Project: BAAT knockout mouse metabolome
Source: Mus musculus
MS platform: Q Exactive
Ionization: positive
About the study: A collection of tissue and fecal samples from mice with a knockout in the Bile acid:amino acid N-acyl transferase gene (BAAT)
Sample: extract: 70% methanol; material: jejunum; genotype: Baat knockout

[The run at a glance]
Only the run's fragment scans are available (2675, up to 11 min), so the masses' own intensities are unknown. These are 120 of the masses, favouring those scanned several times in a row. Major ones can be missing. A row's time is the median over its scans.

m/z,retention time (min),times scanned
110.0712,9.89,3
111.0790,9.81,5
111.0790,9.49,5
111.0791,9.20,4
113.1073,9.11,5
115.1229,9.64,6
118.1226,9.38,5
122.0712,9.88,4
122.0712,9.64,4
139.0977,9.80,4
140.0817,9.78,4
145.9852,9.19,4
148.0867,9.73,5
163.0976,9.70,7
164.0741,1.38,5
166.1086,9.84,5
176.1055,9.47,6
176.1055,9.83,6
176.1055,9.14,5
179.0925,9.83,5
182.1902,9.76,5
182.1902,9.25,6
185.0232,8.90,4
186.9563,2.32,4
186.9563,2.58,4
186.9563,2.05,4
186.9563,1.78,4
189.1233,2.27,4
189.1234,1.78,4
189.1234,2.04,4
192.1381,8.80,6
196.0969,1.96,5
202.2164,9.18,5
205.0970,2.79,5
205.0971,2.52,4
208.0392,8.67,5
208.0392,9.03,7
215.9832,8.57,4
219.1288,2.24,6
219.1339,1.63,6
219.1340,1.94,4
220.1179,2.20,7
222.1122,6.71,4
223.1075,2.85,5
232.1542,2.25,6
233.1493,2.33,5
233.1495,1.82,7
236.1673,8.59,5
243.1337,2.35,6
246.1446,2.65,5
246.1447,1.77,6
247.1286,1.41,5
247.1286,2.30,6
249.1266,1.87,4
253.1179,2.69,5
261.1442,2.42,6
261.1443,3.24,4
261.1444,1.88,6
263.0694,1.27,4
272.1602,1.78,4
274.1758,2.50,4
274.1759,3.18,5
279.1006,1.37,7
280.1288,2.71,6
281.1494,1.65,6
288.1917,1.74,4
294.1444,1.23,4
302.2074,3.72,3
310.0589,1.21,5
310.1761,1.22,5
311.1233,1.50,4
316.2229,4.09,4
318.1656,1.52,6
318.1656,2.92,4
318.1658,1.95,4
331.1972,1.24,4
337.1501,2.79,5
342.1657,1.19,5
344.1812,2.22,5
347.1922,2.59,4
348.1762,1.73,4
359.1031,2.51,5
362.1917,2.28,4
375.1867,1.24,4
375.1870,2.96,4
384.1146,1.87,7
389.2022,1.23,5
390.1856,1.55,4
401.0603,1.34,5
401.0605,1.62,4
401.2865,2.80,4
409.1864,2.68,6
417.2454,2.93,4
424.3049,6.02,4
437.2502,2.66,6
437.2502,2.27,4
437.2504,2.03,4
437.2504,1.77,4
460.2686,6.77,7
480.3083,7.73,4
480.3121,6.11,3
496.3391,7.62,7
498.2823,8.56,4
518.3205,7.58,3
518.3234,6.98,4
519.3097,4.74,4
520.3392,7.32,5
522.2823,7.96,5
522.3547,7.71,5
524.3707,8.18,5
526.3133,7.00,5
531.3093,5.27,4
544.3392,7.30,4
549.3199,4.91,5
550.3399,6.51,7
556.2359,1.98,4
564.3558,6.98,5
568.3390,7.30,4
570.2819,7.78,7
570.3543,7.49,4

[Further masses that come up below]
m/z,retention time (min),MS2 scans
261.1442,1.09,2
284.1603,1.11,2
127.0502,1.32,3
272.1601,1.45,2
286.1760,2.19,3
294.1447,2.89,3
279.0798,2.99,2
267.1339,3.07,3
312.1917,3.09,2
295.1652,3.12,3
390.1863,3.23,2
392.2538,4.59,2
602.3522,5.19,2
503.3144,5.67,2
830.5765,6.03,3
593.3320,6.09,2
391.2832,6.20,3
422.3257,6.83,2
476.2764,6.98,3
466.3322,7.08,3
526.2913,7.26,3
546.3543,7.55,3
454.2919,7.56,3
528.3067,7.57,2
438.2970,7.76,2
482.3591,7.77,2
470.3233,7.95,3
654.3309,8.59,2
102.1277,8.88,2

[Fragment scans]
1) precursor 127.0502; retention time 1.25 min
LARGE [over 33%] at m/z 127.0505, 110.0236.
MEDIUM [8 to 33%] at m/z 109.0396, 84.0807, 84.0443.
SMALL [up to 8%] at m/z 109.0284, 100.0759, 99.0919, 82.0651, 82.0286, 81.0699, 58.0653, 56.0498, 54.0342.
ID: [M+H]+ of C5H6N2O2, probably Thymine, Cc1cnc(O)nc1O. Likely class: Diazines.
Annotated peaks: 54.0342 C3H4N+ (C2H3NO2 lost); 56.0498 C3H6N+ (C2HNO2 lost); 82.0286 C4H4NO+ (CH3NO lost); 84.0443 C4H6NO+ (HNCO lost); 109.0396 C5H5N2O+ (H2O lost); 110.0236 C5H4NO2+ (NH3 lost); 127.0505 C5H7N2O2+ precursor
Structure candidates for C5H6N2O2 [M+H]+, most likely first: Thymine, Cc1cnc(O)nc1O, p=85%; other, p=15%

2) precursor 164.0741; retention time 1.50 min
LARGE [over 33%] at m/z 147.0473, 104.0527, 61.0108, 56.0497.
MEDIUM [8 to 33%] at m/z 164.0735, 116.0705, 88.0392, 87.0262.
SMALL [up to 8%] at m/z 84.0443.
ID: Neutral formula C6H13NO2S ([M+H]+); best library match Methionine methyl ester, SMILES COC(=O)C(N)CCSC. (Carboxylic acids and derivatives).
Annotated peaks: 56.0497 C3H6N+ (C3H8O2S lost); 61.0108 C2H5S+ (C4H9NO2 lost); 84.0443 C4H6NO+; 87.0262 C4H7S+ (C2H7NO2 lost); 88.0392 C3H6NO2+ (C3H8S lost); 104.0527 C4H10NS+ (C2H4O2 lost); 116.0705 C5H10NO2+ (CH4S lost); 147.0473 C6H11O2S+ (NH3 lost); 164.0735 C6H14NO2S+ precursor

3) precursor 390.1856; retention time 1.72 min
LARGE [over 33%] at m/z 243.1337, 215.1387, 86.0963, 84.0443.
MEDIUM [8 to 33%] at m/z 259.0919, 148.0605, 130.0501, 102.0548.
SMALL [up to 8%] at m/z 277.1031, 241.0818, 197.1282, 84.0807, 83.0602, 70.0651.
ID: Tentatively Leu-Glu-Glu, CC(C)CC(N)C(=O)NC(CCC(=O)O)C(=O)NC(CCC(=O)O)C(=O)O or a related isomer (C16H27N3O8, [M+H]+). Likely class: Polypeptides.
Annotated peaks: 70.0651 C4H8N+; 83.0602 C4H7N2+; 84.0443 C4H6NO+; 84.0807 C5H10N+; 86.0963 C5H12N+; 102.0548 C4H8NO2+; 130.0501 C5H8NO3+; 148.0605 C5H10NO4+; 197.1282 C10H17N2O2+ (C6H11NO6 lost); 215.1387 C10H19N2O3+ (C6H9NO5 lost); 241.0818 C10H13N2O5+ (C6H15NO3 lost); 243.1337 C11H19N2O4+ (C5H9NO4 lost); 259.0919 C10H15N2O6+ (C6H13NO2 lost); 277.1031 C10H17N2O7+ (C6H11NO lost)
Structure candidates for C16H27N3O8 [M+H]+, most likely first: Leu-Glu-Glu, CC(C)CC(N)C(=O)NC(CCC(=O)O)C(=O)NC(CCC(=O)O)C(=O)O, p=40%; Ile-Glu-Glu, CCC(C)C(N)C(=O)NC(CCC(=O)O)C(=O)NC(CCC(=O)O)C(=O)O, p=6%; other, p=54%

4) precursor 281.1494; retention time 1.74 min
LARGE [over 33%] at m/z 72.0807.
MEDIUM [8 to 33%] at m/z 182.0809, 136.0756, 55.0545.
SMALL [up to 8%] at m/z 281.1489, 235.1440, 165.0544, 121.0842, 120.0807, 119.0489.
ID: Level 2: Val-Tyr | C14H20N2O4 | [M+H]+ | CC(C)C(N)C(=O)NC(Cc1ccc(O)cc1)C(=O)O.
Annotated peaks: 55.0545 C4H7+; 72.0807 C4H10N+ valine immonium; 119.0489 C8H7O+ (C6H14N2O3 lost); 136.0756 C8H10NO+ tyrosine immonium; 165.0544 C9H9O3+ (*C(Cc1ccc(O)cc1)C(=O)O); 182.0809 C9H12NO3+ (*NC(Cc1ccc(O)cc1)C(=O)O); 235.1440 C13H19N2O2+ (CH2O2 lost); 281.1489 C14H21N2O4+ precursor

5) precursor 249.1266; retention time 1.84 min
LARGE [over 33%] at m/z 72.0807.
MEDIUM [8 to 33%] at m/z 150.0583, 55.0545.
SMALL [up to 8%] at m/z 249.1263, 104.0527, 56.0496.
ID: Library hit: CSCCC(NC(=O)C(N)C(C)C)C(=O)O; C10H20N2O3S; [M+H]+.
Annotated peaks: 55.0545 C4H7+ (C6H14N2O3S lost); 56.0496 C3H6N+ (C7H15NO3S lost); 72.0807 C4H10N+ valine immonium; 104.0527 C4H10NS+ (C6H11NO3 lost); 150.0583 C5H12NO2S+ (*NC(CCSC)C(=O)O); 249.1263 C10H21N2O3S+ precursor

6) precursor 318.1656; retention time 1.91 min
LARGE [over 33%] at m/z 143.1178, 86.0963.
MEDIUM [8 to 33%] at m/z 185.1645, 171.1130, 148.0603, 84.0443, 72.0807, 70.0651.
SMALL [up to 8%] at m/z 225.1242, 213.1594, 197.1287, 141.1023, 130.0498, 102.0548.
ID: Tentatively Leu-Gly-Glu, CC(C)CC(N)C(=O)NCC(=O)NC(CCC(=O)O)C(=O)O or a related isomer (C13H23N3O6, [M+H]+).
Annotated peaks: 70.0651 C4H8N+; 72.0807 C4H10N+; 84.0443 C4H6NO+; 86.0963 C5H12N+; 102.0548 C4H8NO2+; 130.0498 C5H8NO3+ (C8H16N2O3 lost); 141.1023 C7H13N2O+ (C6H11NO5 lost); 143.1178 C7H15N2O+ (C6H9NO5 lost); 148.0603 C5H10NO4+ (C8H14N2O2 lost); 171.1130 C8H15N2O2+ (C5H9NO4 lost); 185.1645 C10H21N2O+ (C3H3NO5 lost); 197.1287 C10H17N2O2+ (C3H7NO4 lost); 213.1594 C11H21N2O2+ (C2H3NO4 lost)

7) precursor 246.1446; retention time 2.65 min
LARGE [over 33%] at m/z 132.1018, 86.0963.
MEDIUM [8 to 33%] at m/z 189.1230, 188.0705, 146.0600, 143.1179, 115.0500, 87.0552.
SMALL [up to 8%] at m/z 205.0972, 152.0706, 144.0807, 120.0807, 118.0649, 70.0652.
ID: Tentatively Gly-Gly-Leu, CC(C)CC(NC(=O)CNC(=O)CN)C(=O)O or a related isomer (C10H19N3O4, [M+H]+). Likely class: Carboxylic acids and derivatives.
Annotated peaks: 86.0963 C5H12N+ (C5H8N2O4 lost); 87.0552 C3H7N2O+ (C7H13NO3 lost); 115.0500 C4H7N2O2+ (C6H13NO2 lost); 118.0649 C8H8N+; 120.0807 C8H10N+; 132.1018 C6H14NO2+ (C4H6N2O2 lost); 143.1179 C7H15N2O+ (C3H5NO3 lost); 146.0600 C9H8NO+; 152.0706 C8H10NO2+; 189.1230 C8H17N2O3+ (C2H3NO lost)

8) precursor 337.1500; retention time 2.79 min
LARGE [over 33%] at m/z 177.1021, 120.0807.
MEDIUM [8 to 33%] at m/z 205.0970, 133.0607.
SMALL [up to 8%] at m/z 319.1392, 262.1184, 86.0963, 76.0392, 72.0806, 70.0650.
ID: Tentatively NCC(=O)NC(Cc1ccccc1)C(=O)NCC(=O)NCC(=O)O or a related isomer (C15H20N4O5, [M+H]+). Likely class: Polypeptides.
Annotated peaks: 76.0392 C2H6NO2+; 120.0807 C8H10N+; 133.0607 C4H9N2O3+; 177.1021 C10H13N2O+ (C5H8N2O4 lost); 205.0970 C11H13N2O2+ (C4H8N2O3 lost)

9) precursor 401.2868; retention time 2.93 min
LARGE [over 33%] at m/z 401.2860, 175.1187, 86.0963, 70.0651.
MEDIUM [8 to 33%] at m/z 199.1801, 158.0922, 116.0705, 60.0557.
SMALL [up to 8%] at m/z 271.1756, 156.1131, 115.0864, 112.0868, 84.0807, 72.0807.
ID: [M+H]+ of C18H36N6O4: isoleucylleucylarginine, CCC(C)C(N)C(=O)NC(CC(C)C)C(=O)NC(CCCN=C(N)N)C(=O)O, or an isomer much like it. Likely class: Polypeptides.
Annotated peaks: 70.0651 C4H8N+; 72.0807 C4H10N+; 84.0807 C5H10N+; 86.0963 C5H12N+; 112.0868 C5H10N3+; 115.0864 C5H11N2O+; 116.0705 C5H10NO2+; 156.1131 C7H14N3O+; 158.0922 C6H12N3O2+; 175.1187 C6H15N4O2+; 199.1801 C11H23N2O+; 271.1756 C12H23N4O3+ (C6H14N2O lost); 401.2860 C18H37N6O4+ precursor

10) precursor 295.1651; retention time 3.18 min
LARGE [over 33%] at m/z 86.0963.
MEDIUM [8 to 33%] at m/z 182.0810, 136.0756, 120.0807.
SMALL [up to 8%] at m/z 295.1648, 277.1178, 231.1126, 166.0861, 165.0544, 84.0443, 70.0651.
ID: Tentatively H-Leu-Tyr-OH, CC(C)CC(N)C(=O)NC(Cc1ccc(O)cc1)C(=O)O or a related isomer (C15H22N2O4, [M+H]+).
Annotated peaks: 70.0651 C4H8N+; 84.0443 C4H6NO+; 86.0963 C5H12N+; 120.0807 C8H10N+ (C7H13NO4 lost); 136.0756 C8H10NO+ (C7H13NO3 lost); 165.0544 C9H9O3+ (C6H14N2O lost); 166.0861 C9H12NO2+ (C6H11NO2 lost); 182.0810 C9H12NO3+ (C6H11NO lost); 295.1648 C15H23N2O4+ precursor

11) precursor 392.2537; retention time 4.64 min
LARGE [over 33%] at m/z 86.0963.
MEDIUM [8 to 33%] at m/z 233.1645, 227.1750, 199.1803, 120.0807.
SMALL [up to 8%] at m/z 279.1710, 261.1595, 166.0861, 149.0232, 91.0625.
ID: Tentatively Leu-Leu-Phe, CC(C)CC(N)C(=O)NC(CC(C)C)C(=O)NC(Cc1ccccc1)C(=O)O or a related isomer (C21H33N3O4, [M+H]+).
Annotated peaks: 86.0963 C5H12N+; 120.0807 C8H10N+; 149.0232 C8H5O3+; 199.1803 C11H23N2O+ (C10H11NO3 lost); 227.1750 C12H23N2O2+ (C9H11NO2 lost); 233.1645 C14H21N2O+ (C7H13NO3 lost); 261.1595 C15H21N2O2+ (C6H13NO2 lost); 279.1710 C15H23N2O3+ (C6H11NO lost)
Structure candidates for C21H33N3O4 [M+H]+, most likely first: Leu-Leu-Phe, CC(C)CC(N)C(=O)NC(CC(C)C)C(=O)NC(Cc1ccccc1)C(=O)O, p=21%; Ile-Leu-Phe, CCC(C)C(N)C(=O)NC(CC(C)C)C(=O)NC(Cc1ccccc1)C(=O)O, p=5%; Leu-Ile-Phe, CCC(C)C(NC(=O)C(N)CC(C)C)C(=O)NC(Cc1ccccc1)C(=O)O, p=5%; Ile-Ile-Phe, CCC(C)C(N)C(=O)NC(C(=O)NC(Cc1ccccc1)C(=O)O)C(C)CC, p=4%; other, p=65%

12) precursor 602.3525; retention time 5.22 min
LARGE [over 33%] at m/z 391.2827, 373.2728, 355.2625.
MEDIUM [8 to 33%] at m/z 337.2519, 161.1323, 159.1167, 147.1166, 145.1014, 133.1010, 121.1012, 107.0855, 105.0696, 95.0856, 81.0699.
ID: Tentatively CC(CCC(=O)O)C1CCC2C3C(OC4OC(C(=O)O)C(O)C(O)C4O)C(O)C4CC(O)CCC4(C)C3CCC12C or a related isomer (C30H48O11, [M+NH4]+).
Annotated peaks: 81.0699 C6H9+; 95.0856 C7H11+; 105.0696 C8H9+; 107.0855 C8H11+; 121.1012 C9H13+; 133.1010 C10H13+; 145.1014 C11H13+; 147.1166 C11H15+; 159.1167 C12H15+; 161.1323 C12H17+; 373.2728 C24H37O3+; 391.2827 C24H39O4+
Structure candidates for C30H48O11 [M+NH4]+, most likely first: CC(CCC(=O)O)C1CCC2C3C(OC4OC(C(=O)O)C(O)C(O)C4O)C(O)C4CC(O)CCC4(C)C3CCC12C, p=12%; hyocholate 6-O-(beta-glucuronate), CC(CCC(=O)O)C1CCC2C3C(O)C(OC4OC(C(=O)O)C(O)C(O)C4O)C4CC(O)CCC4(C)C3CCC12C, p=12%; Cholic acid glucuronide, CC(CCC(=O)O)C1CCC2C3C(O)CC4CC(OC5OC(C(=O)O)C(O)C(O)C5O)CCC4(C)C3CC(O)C12C, p=3%; CC(CCC(=O)O)C1CCC2C3C(O)C(O)C4CC(OC5OC(C(=O)O)C(O)C(O)C5O)CCC4(C)C3CCC12C (in silico), p=3%; other, p=70%

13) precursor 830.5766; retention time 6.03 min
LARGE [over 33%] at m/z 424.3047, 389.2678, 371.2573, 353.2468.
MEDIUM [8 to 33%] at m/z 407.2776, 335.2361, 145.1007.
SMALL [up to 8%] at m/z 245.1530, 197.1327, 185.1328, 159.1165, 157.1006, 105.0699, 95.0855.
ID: [2M+NH4]+ of C24H38O5; probably 3-Dehydrocholic acid, CC(CCC(=O)O)C1CCC2C3C(O)CC4CC(=O)CCC4(C)C3CC(O)C12C or a near isomer. Another ion of the same compound would help confirm this.
Annotated peaks: 95.0855 C7H11+; 105.0699 C8H9+; 145.1007 C11H13+; 157.1006 C12H13+; 159.1165 C12H15+; 185.1328 C14H17+; 197.1327 C15H17+; 245.1530 C16H21O2+; 335.2361 C24H31O+; 353.2468 C24H33O2+; 371.2573 C24H35O3+; 389.2678 C24H37O4+; 407.2776 C24H39O5+; 424.3047 C24H42NO5+

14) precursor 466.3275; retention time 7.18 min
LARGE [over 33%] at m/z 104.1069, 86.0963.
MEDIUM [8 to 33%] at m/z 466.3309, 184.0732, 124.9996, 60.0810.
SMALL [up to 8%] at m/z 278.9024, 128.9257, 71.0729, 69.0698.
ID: Lipid LPC O-15:1 (C23H48NO6P, [M+H]+); chains and positions are not fixed.
Annotated peaks: 60.0810 C3H10N+; 86.0963 C5H12N+; 104.1069 C5H14NO+; 124.9996 C2H6O4P+; 184.0732 C5H15NO4P+; 466.3309 C23H49NO6P+ precursor

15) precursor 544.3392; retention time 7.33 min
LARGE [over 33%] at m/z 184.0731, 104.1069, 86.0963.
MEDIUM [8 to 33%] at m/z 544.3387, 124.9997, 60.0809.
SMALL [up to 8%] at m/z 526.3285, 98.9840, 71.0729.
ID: Fragments are those of a lysophosphatidylcholine. Mass fits LPC 20:4, C28H50NO7P, as [M+H]+. Double-bond position and branching are not determined.
Annotated peaks: 60.0809 C3H10N+; 86.0963 C5H12N+; 104.1069 C5H14NO+; 124.9997 C2H6O4P+; 184.0731 C5H15NO4P+; 526.3285 C28H49NO6P+ (H2O lost); 544.3387 C28H51NO7P+ precursor

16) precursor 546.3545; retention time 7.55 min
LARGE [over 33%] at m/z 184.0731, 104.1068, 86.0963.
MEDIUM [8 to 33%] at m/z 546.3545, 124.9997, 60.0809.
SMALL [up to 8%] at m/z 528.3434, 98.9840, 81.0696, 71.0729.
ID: Lipid: LPC 20:3 (C28H52NO7P, [M+H]+).
Annotated peaks: 60.0809 C3H10N+; 86.0963 C5H12N+; 104.1068 C5H14NO+; 124.9997 C2H6O4P+; 184.0731 C5H15NO4P+; 528.3434 C28H51NO6P+ (H2O lost); 546.3545 C28H53NO7P+ precursor

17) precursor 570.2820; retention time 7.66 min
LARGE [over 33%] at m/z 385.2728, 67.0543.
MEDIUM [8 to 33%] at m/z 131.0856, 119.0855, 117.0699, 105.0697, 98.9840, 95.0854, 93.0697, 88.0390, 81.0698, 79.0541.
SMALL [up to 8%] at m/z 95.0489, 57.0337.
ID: Probably LPS 22:6, C28H44NO9P, as [M+H]+.
Annotated peaks: 57.0337 C3H5O+; 67.0543 C5H7+; 79.0541 C6H7+; 81.0698 C6H9+; 88.0390 C3H6NO2+; 93.0697 C7H9+; 95.0489 C6H7O+; 95.0854 C7H11+; 98.9840 H4O4P+; 105.0697 C8H9+; 117.0699 C9H9+; 119.0855 C9H11+; 131.0856 C10H11+; 385.2728 C25H37O3+ (C3H8NO6P lost)

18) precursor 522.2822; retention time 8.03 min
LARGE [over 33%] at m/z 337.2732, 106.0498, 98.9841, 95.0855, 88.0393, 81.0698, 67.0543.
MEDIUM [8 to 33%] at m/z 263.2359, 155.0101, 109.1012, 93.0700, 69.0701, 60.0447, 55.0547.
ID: Probably LPS 18:2, C24H44NO9P, as [M+H]+.
Annotated peaks: 55.0547 C4H7+; 60.0447 C2H6NO+; 67.0543 C5H7+; 69.0701 C5H9+; 81.0698 C6H9+; 88.0393 C3H6NO2+; 93.0700 C7H9+; 95.0855 C7H11+; 98.9841 H4O4P+; 106.0498 C3H8NO3+; 109.1012 C8H13+; 155.0101 C3H8O5P+; 263.2359 C18H31O+; 337.2732 C21H37O3+ (C3H8NO6P lost)

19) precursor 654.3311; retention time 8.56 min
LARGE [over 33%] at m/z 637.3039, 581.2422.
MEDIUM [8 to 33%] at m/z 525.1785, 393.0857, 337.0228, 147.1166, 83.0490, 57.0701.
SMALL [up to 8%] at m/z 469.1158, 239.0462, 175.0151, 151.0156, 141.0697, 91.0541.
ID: [M+NH4]+ of C33H50O8P2; best candidate, uncertain: CC(C)(C)c1ccc(OP2(=O)OCC3(CO2)COP(=O)(Oc2ccc(C(C)(C)C)cc2C(C)(C)C)OC3)c(C(C)(C)C)c1.
Annotated peaks: 57.0701 C4H9+; 83.0490 C5H7O+; 91.0541 C7H7+; 147.1166 C11H15+; 239.0462 C11H12O4P+; 337.0228 C11H15O8P2+; 393.0857 C15H23O8P2+; 469.1158 C21H27O8P2+ (C12H27N lost); 525.1785 C25H35O8P2+ (C8H19N lost); 581.2422 C29H43O8P2+ (C4H11N lost); 637.3039 C33H51O8P2+ (NH3 lost)
Structure candidates for C33H50O8P2 [M+NH4]+, most likely first: CC(C)(C)c1ccc(OP2(=O)OCC3(CO2)COP(=O)(Oc2ccc(C(C)(C)C)cc2C(C)(C)C)OC3)c(C(C)(C)C)c1, p=51%; other, p=49%

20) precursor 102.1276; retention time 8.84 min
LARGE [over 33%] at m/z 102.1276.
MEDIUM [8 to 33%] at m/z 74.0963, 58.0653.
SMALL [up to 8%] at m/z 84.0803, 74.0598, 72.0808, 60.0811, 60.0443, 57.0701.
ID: [M+H]+ of C6H15N, probably Triethylamine, CCN(CC)CC. Likely class: Organonitrogen compounds.
Annotated peaks: 57.0701 C4H9+ (C2H7N lost); 58.0653 C3H8N+ (C3H8 lost); 60.0811 C3H10N+ (C3H6 lost); 72.0808 C4H10N+ (C2H6 lost); 74.0963 C4H12N+ (C2H4 lost); 102.1276 C6H16N+ precursor
Structure candidates for C6H15N [M+H]+, most likely first: Triethylamine, CCN(CC)CC, p=77%; other, p=23%

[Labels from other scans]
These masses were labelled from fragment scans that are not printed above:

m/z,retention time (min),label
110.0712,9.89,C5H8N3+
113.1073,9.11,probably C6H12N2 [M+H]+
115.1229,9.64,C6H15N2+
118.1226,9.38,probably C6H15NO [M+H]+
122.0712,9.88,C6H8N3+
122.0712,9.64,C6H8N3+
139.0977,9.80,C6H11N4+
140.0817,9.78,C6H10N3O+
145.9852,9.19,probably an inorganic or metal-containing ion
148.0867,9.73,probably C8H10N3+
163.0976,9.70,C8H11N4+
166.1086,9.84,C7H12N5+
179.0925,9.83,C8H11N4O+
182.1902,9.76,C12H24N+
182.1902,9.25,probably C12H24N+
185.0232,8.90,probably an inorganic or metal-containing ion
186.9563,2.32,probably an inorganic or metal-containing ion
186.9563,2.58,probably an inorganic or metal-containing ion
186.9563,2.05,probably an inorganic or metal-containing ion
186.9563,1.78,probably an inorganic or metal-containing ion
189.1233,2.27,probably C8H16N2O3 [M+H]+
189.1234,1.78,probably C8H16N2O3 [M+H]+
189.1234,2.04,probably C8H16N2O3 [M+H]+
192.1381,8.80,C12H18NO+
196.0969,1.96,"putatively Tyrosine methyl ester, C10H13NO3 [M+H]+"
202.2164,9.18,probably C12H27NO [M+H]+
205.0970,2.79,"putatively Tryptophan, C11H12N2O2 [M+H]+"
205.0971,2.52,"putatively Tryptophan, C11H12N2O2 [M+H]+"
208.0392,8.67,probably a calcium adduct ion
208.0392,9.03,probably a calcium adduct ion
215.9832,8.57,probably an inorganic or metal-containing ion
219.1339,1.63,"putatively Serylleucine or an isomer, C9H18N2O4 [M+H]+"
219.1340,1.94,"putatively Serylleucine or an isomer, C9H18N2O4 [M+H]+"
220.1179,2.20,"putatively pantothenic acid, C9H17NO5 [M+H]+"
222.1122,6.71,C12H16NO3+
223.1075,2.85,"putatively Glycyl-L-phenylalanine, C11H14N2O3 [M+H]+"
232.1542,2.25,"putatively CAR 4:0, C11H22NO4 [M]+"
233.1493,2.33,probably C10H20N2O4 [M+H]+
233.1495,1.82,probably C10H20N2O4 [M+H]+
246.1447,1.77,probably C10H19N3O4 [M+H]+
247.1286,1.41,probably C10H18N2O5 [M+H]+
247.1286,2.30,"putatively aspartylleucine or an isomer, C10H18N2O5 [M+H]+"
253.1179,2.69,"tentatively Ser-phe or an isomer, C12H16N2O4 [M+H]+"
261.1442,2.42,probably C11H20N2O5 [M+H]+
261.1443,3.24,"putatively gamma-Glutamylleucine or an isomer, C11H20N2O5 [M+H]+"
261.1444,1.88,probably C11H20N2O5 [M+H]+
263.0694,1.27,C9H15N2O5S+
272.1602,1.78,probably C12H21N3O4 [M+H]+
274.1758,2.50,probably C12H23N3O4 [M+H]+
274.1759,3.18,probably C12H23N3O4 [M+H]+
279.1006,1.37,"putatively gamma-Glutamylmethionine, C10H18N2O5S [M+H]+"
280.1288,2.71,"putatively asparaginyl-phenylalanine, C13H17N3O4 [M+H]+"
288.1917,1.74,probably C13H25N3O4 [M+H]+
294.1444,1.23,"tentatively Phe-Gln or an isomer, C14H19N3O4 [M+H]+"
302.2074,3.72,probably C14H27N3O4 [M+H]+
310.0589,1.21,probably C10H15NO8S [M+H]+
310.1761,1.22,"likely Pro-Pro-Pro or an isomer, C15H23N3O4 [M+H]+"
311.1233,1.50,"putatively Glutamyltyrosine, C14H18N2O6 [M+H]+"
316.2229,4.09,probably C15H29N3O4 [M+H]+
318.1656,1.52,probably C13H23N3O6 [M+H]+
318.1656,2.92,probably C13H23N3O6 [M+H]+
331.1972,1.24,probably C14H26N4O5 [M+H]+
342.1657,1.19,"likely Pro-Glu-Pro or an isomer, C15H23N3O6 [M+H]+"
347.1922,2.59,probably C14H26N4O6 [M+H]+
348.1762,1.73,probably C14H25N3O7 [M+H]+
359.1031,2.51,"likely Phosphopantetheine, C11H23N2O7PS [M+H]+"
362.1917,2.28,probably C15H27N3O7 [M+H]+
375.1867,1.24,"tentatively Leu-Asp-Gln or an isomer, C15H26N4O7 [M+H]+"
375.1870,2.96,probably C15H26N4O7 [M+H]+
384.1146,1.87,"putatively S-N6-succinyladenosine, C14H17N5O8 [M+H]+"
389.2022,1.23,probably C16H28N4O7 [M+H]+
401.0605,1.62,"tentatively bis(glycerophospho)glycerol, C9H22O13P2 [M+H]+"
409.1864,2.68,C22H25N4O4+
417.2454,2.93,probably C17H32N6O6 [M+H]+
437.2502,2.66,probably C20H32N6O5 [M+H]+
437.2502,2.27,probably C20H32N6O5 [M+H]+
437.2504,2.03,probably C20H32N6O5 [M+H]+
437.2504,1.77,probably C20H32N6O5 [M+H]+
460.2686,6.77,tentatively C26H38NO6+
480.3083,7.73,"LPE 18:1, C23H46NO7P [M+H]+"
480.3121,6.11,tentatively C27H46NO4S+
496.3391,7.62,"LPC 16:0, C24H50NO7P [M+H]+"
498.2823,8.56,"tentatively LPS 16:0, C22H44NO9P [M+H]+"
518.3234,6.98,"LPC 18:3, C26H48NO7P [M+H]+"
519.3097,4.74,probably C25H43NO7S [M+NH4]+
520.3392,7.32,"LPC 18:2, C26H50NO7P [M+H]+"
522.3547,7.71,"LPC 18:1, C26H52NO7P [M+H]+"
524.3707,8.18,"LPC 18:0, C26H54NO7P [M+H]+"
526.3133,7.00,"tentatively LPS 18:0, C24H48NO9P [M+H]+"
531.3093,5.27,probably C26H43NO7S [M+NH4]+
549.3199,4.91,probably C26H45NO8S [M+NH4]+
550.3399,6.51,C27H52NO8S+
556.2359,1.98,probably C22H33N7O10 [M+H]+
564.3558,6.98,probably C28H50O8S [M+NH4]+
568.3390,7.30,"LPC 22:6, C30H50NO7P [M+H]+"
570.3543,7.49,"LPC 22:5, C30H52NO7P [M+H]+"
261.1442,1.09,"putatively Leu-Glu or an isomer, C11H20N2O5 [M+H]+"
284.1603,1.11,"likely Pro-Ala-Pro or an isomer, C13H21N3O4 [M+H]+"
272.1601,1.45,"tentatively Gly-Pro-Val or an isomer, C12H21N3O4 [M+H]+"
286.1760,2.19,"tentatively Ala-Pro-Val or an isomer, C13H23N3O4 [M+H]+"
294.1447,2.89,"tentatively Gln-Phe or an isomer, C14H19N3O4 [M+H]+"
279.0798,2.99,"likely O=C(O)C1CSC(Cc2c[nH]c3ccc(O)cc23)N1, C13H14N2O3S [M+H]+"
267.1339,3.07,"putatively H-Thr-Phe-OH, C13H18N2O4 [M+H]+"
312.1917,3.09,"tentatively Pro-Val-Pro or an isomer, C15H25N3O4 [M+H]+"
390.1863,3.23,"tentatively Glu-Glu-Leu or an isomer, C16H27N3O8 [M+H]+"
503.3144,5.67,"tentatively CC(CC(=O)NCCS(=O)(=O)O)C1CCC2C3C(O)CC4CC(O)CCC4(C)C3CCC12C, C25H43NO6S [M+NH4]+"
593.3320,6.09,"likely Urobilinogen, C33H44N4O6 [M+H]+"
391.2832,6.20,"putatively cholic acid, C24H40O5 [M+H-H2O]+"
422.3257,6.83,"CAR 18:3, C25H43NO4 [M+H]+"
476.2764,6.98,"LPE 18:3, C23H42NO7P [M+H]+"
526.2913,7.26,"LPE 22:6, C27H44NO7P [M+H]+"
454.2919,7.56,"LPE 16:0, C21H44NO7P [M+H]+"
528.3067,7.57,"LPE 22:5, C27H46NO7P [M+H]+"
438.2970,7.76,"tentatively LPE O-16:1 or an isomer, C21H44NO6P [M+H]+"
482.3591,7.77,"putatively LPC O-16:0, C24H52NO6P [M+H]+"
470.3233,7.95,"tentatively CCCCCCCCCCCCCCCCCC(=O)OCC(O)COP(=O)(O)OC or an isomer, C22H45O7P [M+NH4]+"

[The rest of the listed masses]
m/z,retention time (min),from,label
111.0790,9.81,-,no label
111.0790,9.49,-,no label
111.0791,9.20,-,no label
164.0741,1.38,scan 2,"putatively Methionine methyl ester, C6H13NO2S [M+H]+"
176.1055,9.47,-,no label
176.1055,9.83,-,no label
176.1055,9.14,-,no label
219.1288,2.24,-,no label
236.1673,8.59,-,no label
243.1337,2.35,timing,probably [M+H-H2O]+ of the molecule that gives 261.1442 (C11H20N2O5)
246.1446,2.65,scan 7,"tentatively Gly-Gly-Leu or an isomer, C10H19N3O4 [M+H]+"
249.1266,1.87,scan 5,"putatively CSCCC(NC(=O)C(N)C(C)C)C(=O)O, C10H20N2O3S [M+H]+"
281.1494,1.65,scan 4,"putatively Val-Tyr, C14H20N2O4 [M+H]+"
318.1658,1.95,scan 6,"tentatively Leu-Gly-Glu or an isomer, C13H23N3O6 [M+H]+"
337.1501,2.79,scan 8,"tentatively NCC(=O)NC(Cc1ccccc1)C(=O)NCC(=O)NCC(=O)O or an isomer, C15H20N4O5 [M+H]+"
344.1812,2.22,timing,probably [M+H-H2O]+ of the molecule that gives 362.1917 (C15H27N3O7)
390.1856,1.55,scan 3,"tentatively Leu-Glu-Glu or an isomer, C16H27N3O8 [M+H]+"
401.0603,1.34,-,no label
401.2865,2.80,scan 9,"isoleucylleucylarginine or an isomer, C18H36N6O4 [M+H]+"
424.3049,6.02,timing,probably [M+NH4]+ of the molecule that gives 830.5765 (likely 3-Dehydrocholic acid or an isomer)
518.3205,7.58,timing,probably [M+Na]+ of the molecule that gives 496.3391 (LPC 16:0)
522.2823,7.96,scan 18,"likely LPS 18:2, C24H44NO9P [M+H]+"
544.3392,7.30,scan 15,"LPC 20:4, C28H50NO7P [M+H]+"
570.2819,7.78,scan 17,"likely LPS 22:6, C28H44NO9P [M+H]+"
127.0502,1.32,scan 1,"likely Thymine, C5H6N2O2 [M+H]+"
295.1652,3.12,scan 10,"tentatively H-Leu-Tyr-OH or an isomer, C15H22N2O4 [M+H]+"
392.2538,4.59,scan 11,"tentatively Leu-Leu-Phe or an isomer, C21H33N3O4 [M+H]+"
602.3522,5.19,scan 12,"tentatively CC(CCC(=O)O)C1CCC2C3C(OC4OC(C(=O)O)C(O)C(O)C4O)C(O)C4CC(O)CCC4(C)C3CCC12C or an isomer, C30H48O11 [M+NH4]+"
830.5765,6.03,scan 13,"likely 3-Dehydrocholic acid or an isomer, C24H38O5 [2M+NH4]+"
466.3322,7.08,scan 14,"LPC O-15:1, C23H48NO6P [M+H]+"
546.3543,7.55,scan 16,"LPC 20:3, C28H52NO7P [M+H]+"
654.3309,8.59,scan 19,"tentatively CC(C)(C)c1ccc(OP2(=O)OCC3(CO2)COP(=O)(Oc2ccc(C(C)(C)C)cc2C(C)(C)C)OC3)c(C(C)(C)C)c1, C33H50O8P2 [M+NH4]+, usually a lab contaminant"
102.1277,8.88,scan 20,"likely Triethylamine, C6H15N [M+H]+, usually a lab contaminant"

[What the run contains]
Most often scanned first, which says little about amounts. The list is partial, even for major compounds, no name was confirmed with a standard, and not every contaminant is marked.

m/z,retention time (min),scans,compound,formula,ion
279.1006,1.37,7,putatively gamma-Glutamylmethionine,C10H18N2O5S,[M+H]+
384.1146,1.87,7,putatively S-N6-succinyladenosine,C14H17N5O8,[M+H]+
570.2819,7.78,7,likely LPS 22:6,C28H44NO9P,[M+H]+
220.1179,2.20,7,putatively pantothenic acid,C9H17NO5,[M+H]+
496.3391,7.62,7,LPC 16:0,C24H50NO7P,[M+H]+
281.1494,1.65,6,putatively Val-Tyr,C14H20N2O4,[M+H]+
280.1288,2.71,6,putatively asparaginyl-phenylalanine,C13H17N3O4,[M+H]+
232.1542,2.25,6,putatively CAR 4:0,C11H22NO4,[M]+
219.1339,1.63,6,putatively Serylleucine or an isomer,C9H18N2O4,[M+H]+
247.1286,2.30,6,putatively aspartylleucine or an isomer,C10H18N2O5,[M+H]+
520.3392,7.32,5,LPC 18:2,C26H50NO7P,[M+H]+
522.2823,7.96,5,likely LPS 18:2,C24H44NO9P,[M+H]+
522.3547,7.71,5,LPC 18:1,C26H52NO7P,[M+H]+
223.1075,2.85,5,putatively Glycyl-L-phenylalanine,C11H14N2O3,[M+H]+
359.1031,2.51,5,likely Phosphopantetheine,C11H23N2O7PS,[M+H]+
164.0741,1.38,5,putatively Methionine methyl ester,C6H13NO2S,[M+H]+
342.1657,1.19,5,likely Pro-Glu-Pro or an isomer,C15H23N3O6,[M+H]+
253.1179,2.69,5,tentatively Ser-phe or an isomer,C12H16N2O4,[M+H]+
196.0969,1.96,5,putatively Tyrosine methyl ester,C10H13NO3,[M+H]+
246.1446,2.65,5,tentatively Gly-Gly-Leu or an isomer,C10H19N3O4,[M+H]+
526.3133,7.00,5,tentatively LPS 18:0,C24H48NO9P,[M+H]+
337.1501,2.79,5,tentatively NCC(=O)NC(Cc1ccccc1)C(=O)NCC(=O)NCC(=O)O or an isomer,C15H20N4O5,[M+H]+
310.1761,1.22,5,likely Pro-Pro-Pro or an isomer,C15H23N3O4,[M+H]+
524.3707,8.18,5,LPC 18:0,C26H54NO7P,[M+H]+
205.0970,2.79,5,putatively Tryptophan,C11H12N2O2,[M+H]+
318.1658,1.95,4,tentatively Leu-Gly-Glu or an isomer,C13H23N3O6,[M+H]+
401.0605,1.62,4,tentatively bis(glycerophospho)glycerol,C9H22O13P2,[M+H]+
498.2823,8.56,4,tentatively LPS 16:0,C22H44NO9P,[M+H]+
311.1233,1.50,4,putatively Glutamyltyrosine,C14H18N2O6,[M+H]+
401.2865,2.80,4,isoleucylleucylarginine or an isomer,C18H36N6O4,[M+H]+
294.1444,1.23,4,tentatively Phe-Gln or an isomer,C14H19N3O4,[M+H]+
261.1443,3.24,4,putatively gamma-Glutamylleucine or an isomer,C11H20N2O5,[M+H]+
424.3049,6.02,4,likely 3-Dehydrocholic acid or an isomer,C24H38O5,probably [M+NH4]+
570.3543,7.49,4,LPC 22:5,C30H52NO7P,[M+H]+
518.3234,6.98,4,LPC 18:3,C26H48NO7P,[M+H]+
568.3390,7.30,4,LPC 22:6,C30H50NO7P,[M+H]+
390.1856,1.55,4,tentatively Leu-Glu-Glu or an isomer,C16H27N3O8,[M+H]+
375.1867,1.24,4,tentatively Leu-Asp-Gln or an isomer,C15H26N4O7,[M+H]+
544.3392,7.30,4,LPC 20:4,C28H50NO7P,[M+H]+
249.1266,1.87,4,putatively CSCCC(NC(=O)C(N)C(C)C)C(=O)O,C10H20N2O3S,[M+H]+
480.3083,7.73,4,LPE 18:1,C23H46NO7P,[M+H]+
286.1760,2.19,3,tentatively Ala-Pro-Val or an isomer,C13H23N3O4,[M+H]+
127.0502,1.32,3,likely Thymine,C5H6N2O2,[M+H]+
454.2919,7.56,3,LPE 16:0,C21H44NO7P,[M+H]+
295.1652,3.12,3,tentatively H-Leu-Tyr-OH or an isomer,C15H22N2O4,[M+H]+
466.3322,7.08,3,LPC O-15:1,C23H48NO6P,[M+H]+
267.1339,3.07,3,putatively H-Thr-Phe-OH,C13H18N2O4,[M+H]+
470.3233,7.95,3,tentatively CCCCCCCCCCCCCCCCCC(=O)OCC(O)COP(=O)(O)OC or an isomer,C22H45O7P,[M+NH4]+
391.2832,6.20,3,putatively cholic acid,C24H40O5,[M+H-H2O]+
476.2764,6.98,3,LPE 18:3,C23H42NO7P,[M+H]+
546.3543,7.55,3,LPC 20:3,C28H52NO7P,[M+H]+
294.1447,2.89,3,tentatively Gln-Phe or an isomer,C14H19N3O4,[M+H]+
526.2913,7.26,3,LPE 22:6,C27H44NO7P,[M+H]+
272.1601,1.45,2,tentatively Gly-Pro-Val or an isomer,C12H21N3O4,[M+H]+
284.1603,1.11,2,likely Pro-Ala-Pro or an isomer,C13H21N3O4,[M+H]+
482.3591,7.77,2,putatively LPC O-16:0,C24H52NO6P,[M+H]+
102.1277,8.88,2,"likely Triethylamine, usually a lab contaminant",C6H15N,[M+H]+
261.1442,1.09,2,putatively Leu-Glu or an isomer,C11H20N2O5,[M+H]+
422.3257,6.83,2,CAR 18:3,C25H43NO4,[M+H]+
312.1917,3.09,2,tentatively Pro-Val-Pro or an isomer,C15H25N3O4,[M+H]+
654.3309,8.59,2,"tentatively CC(C)(C)c1ccc(OP2(=O)OCC3(CO2)COP(=O)(Oc2ccc(C(C)(C)C)cc2C(C)(C)C)OC3)c(C(C)(C)C)c1, usually a lab contaminant",C33H50O8P2,[M+NH4]+
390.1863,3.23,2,tentatively Glu-Glu-Leu or an isomer,C16H27N3O8,[M+H]+
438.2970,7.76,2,tentatively LPE O-16:1 or an isomer,C21H44NO6P,[M+H]+
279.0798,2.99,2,likely O=C(O)C1CSC(Cc2c[nH]c3ccc(O)cc23)N1,C13H14N2O3S,[M+H]+
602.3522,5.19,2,tentatively CC(CCC(=O)O)C1CCC2C3C(OC4OC(C(=O)O)C(O)C(O)C4O)C(O)C4CC(O)CCC4(C)C3CCC12C or an isomer,C30H48O11,[M+NH4]+
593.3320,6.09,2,likely Urobilinogen,C33H44N4O6,[M+H]+
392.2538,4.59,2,tentatively Leu-Leu-Phe or an isomer,C21H33N3O4,[M+H]+
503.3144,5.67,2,tentatively CC(CC(=O)NCCS(=O)(=O)O)C1CCC2C3C(O)CC4CC(O)CCC4(C)C3CCC12C,C25H43NO6S,[M+NH4]+
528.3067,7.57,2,LPE 22:5,C27H46NO7P,[M+H]+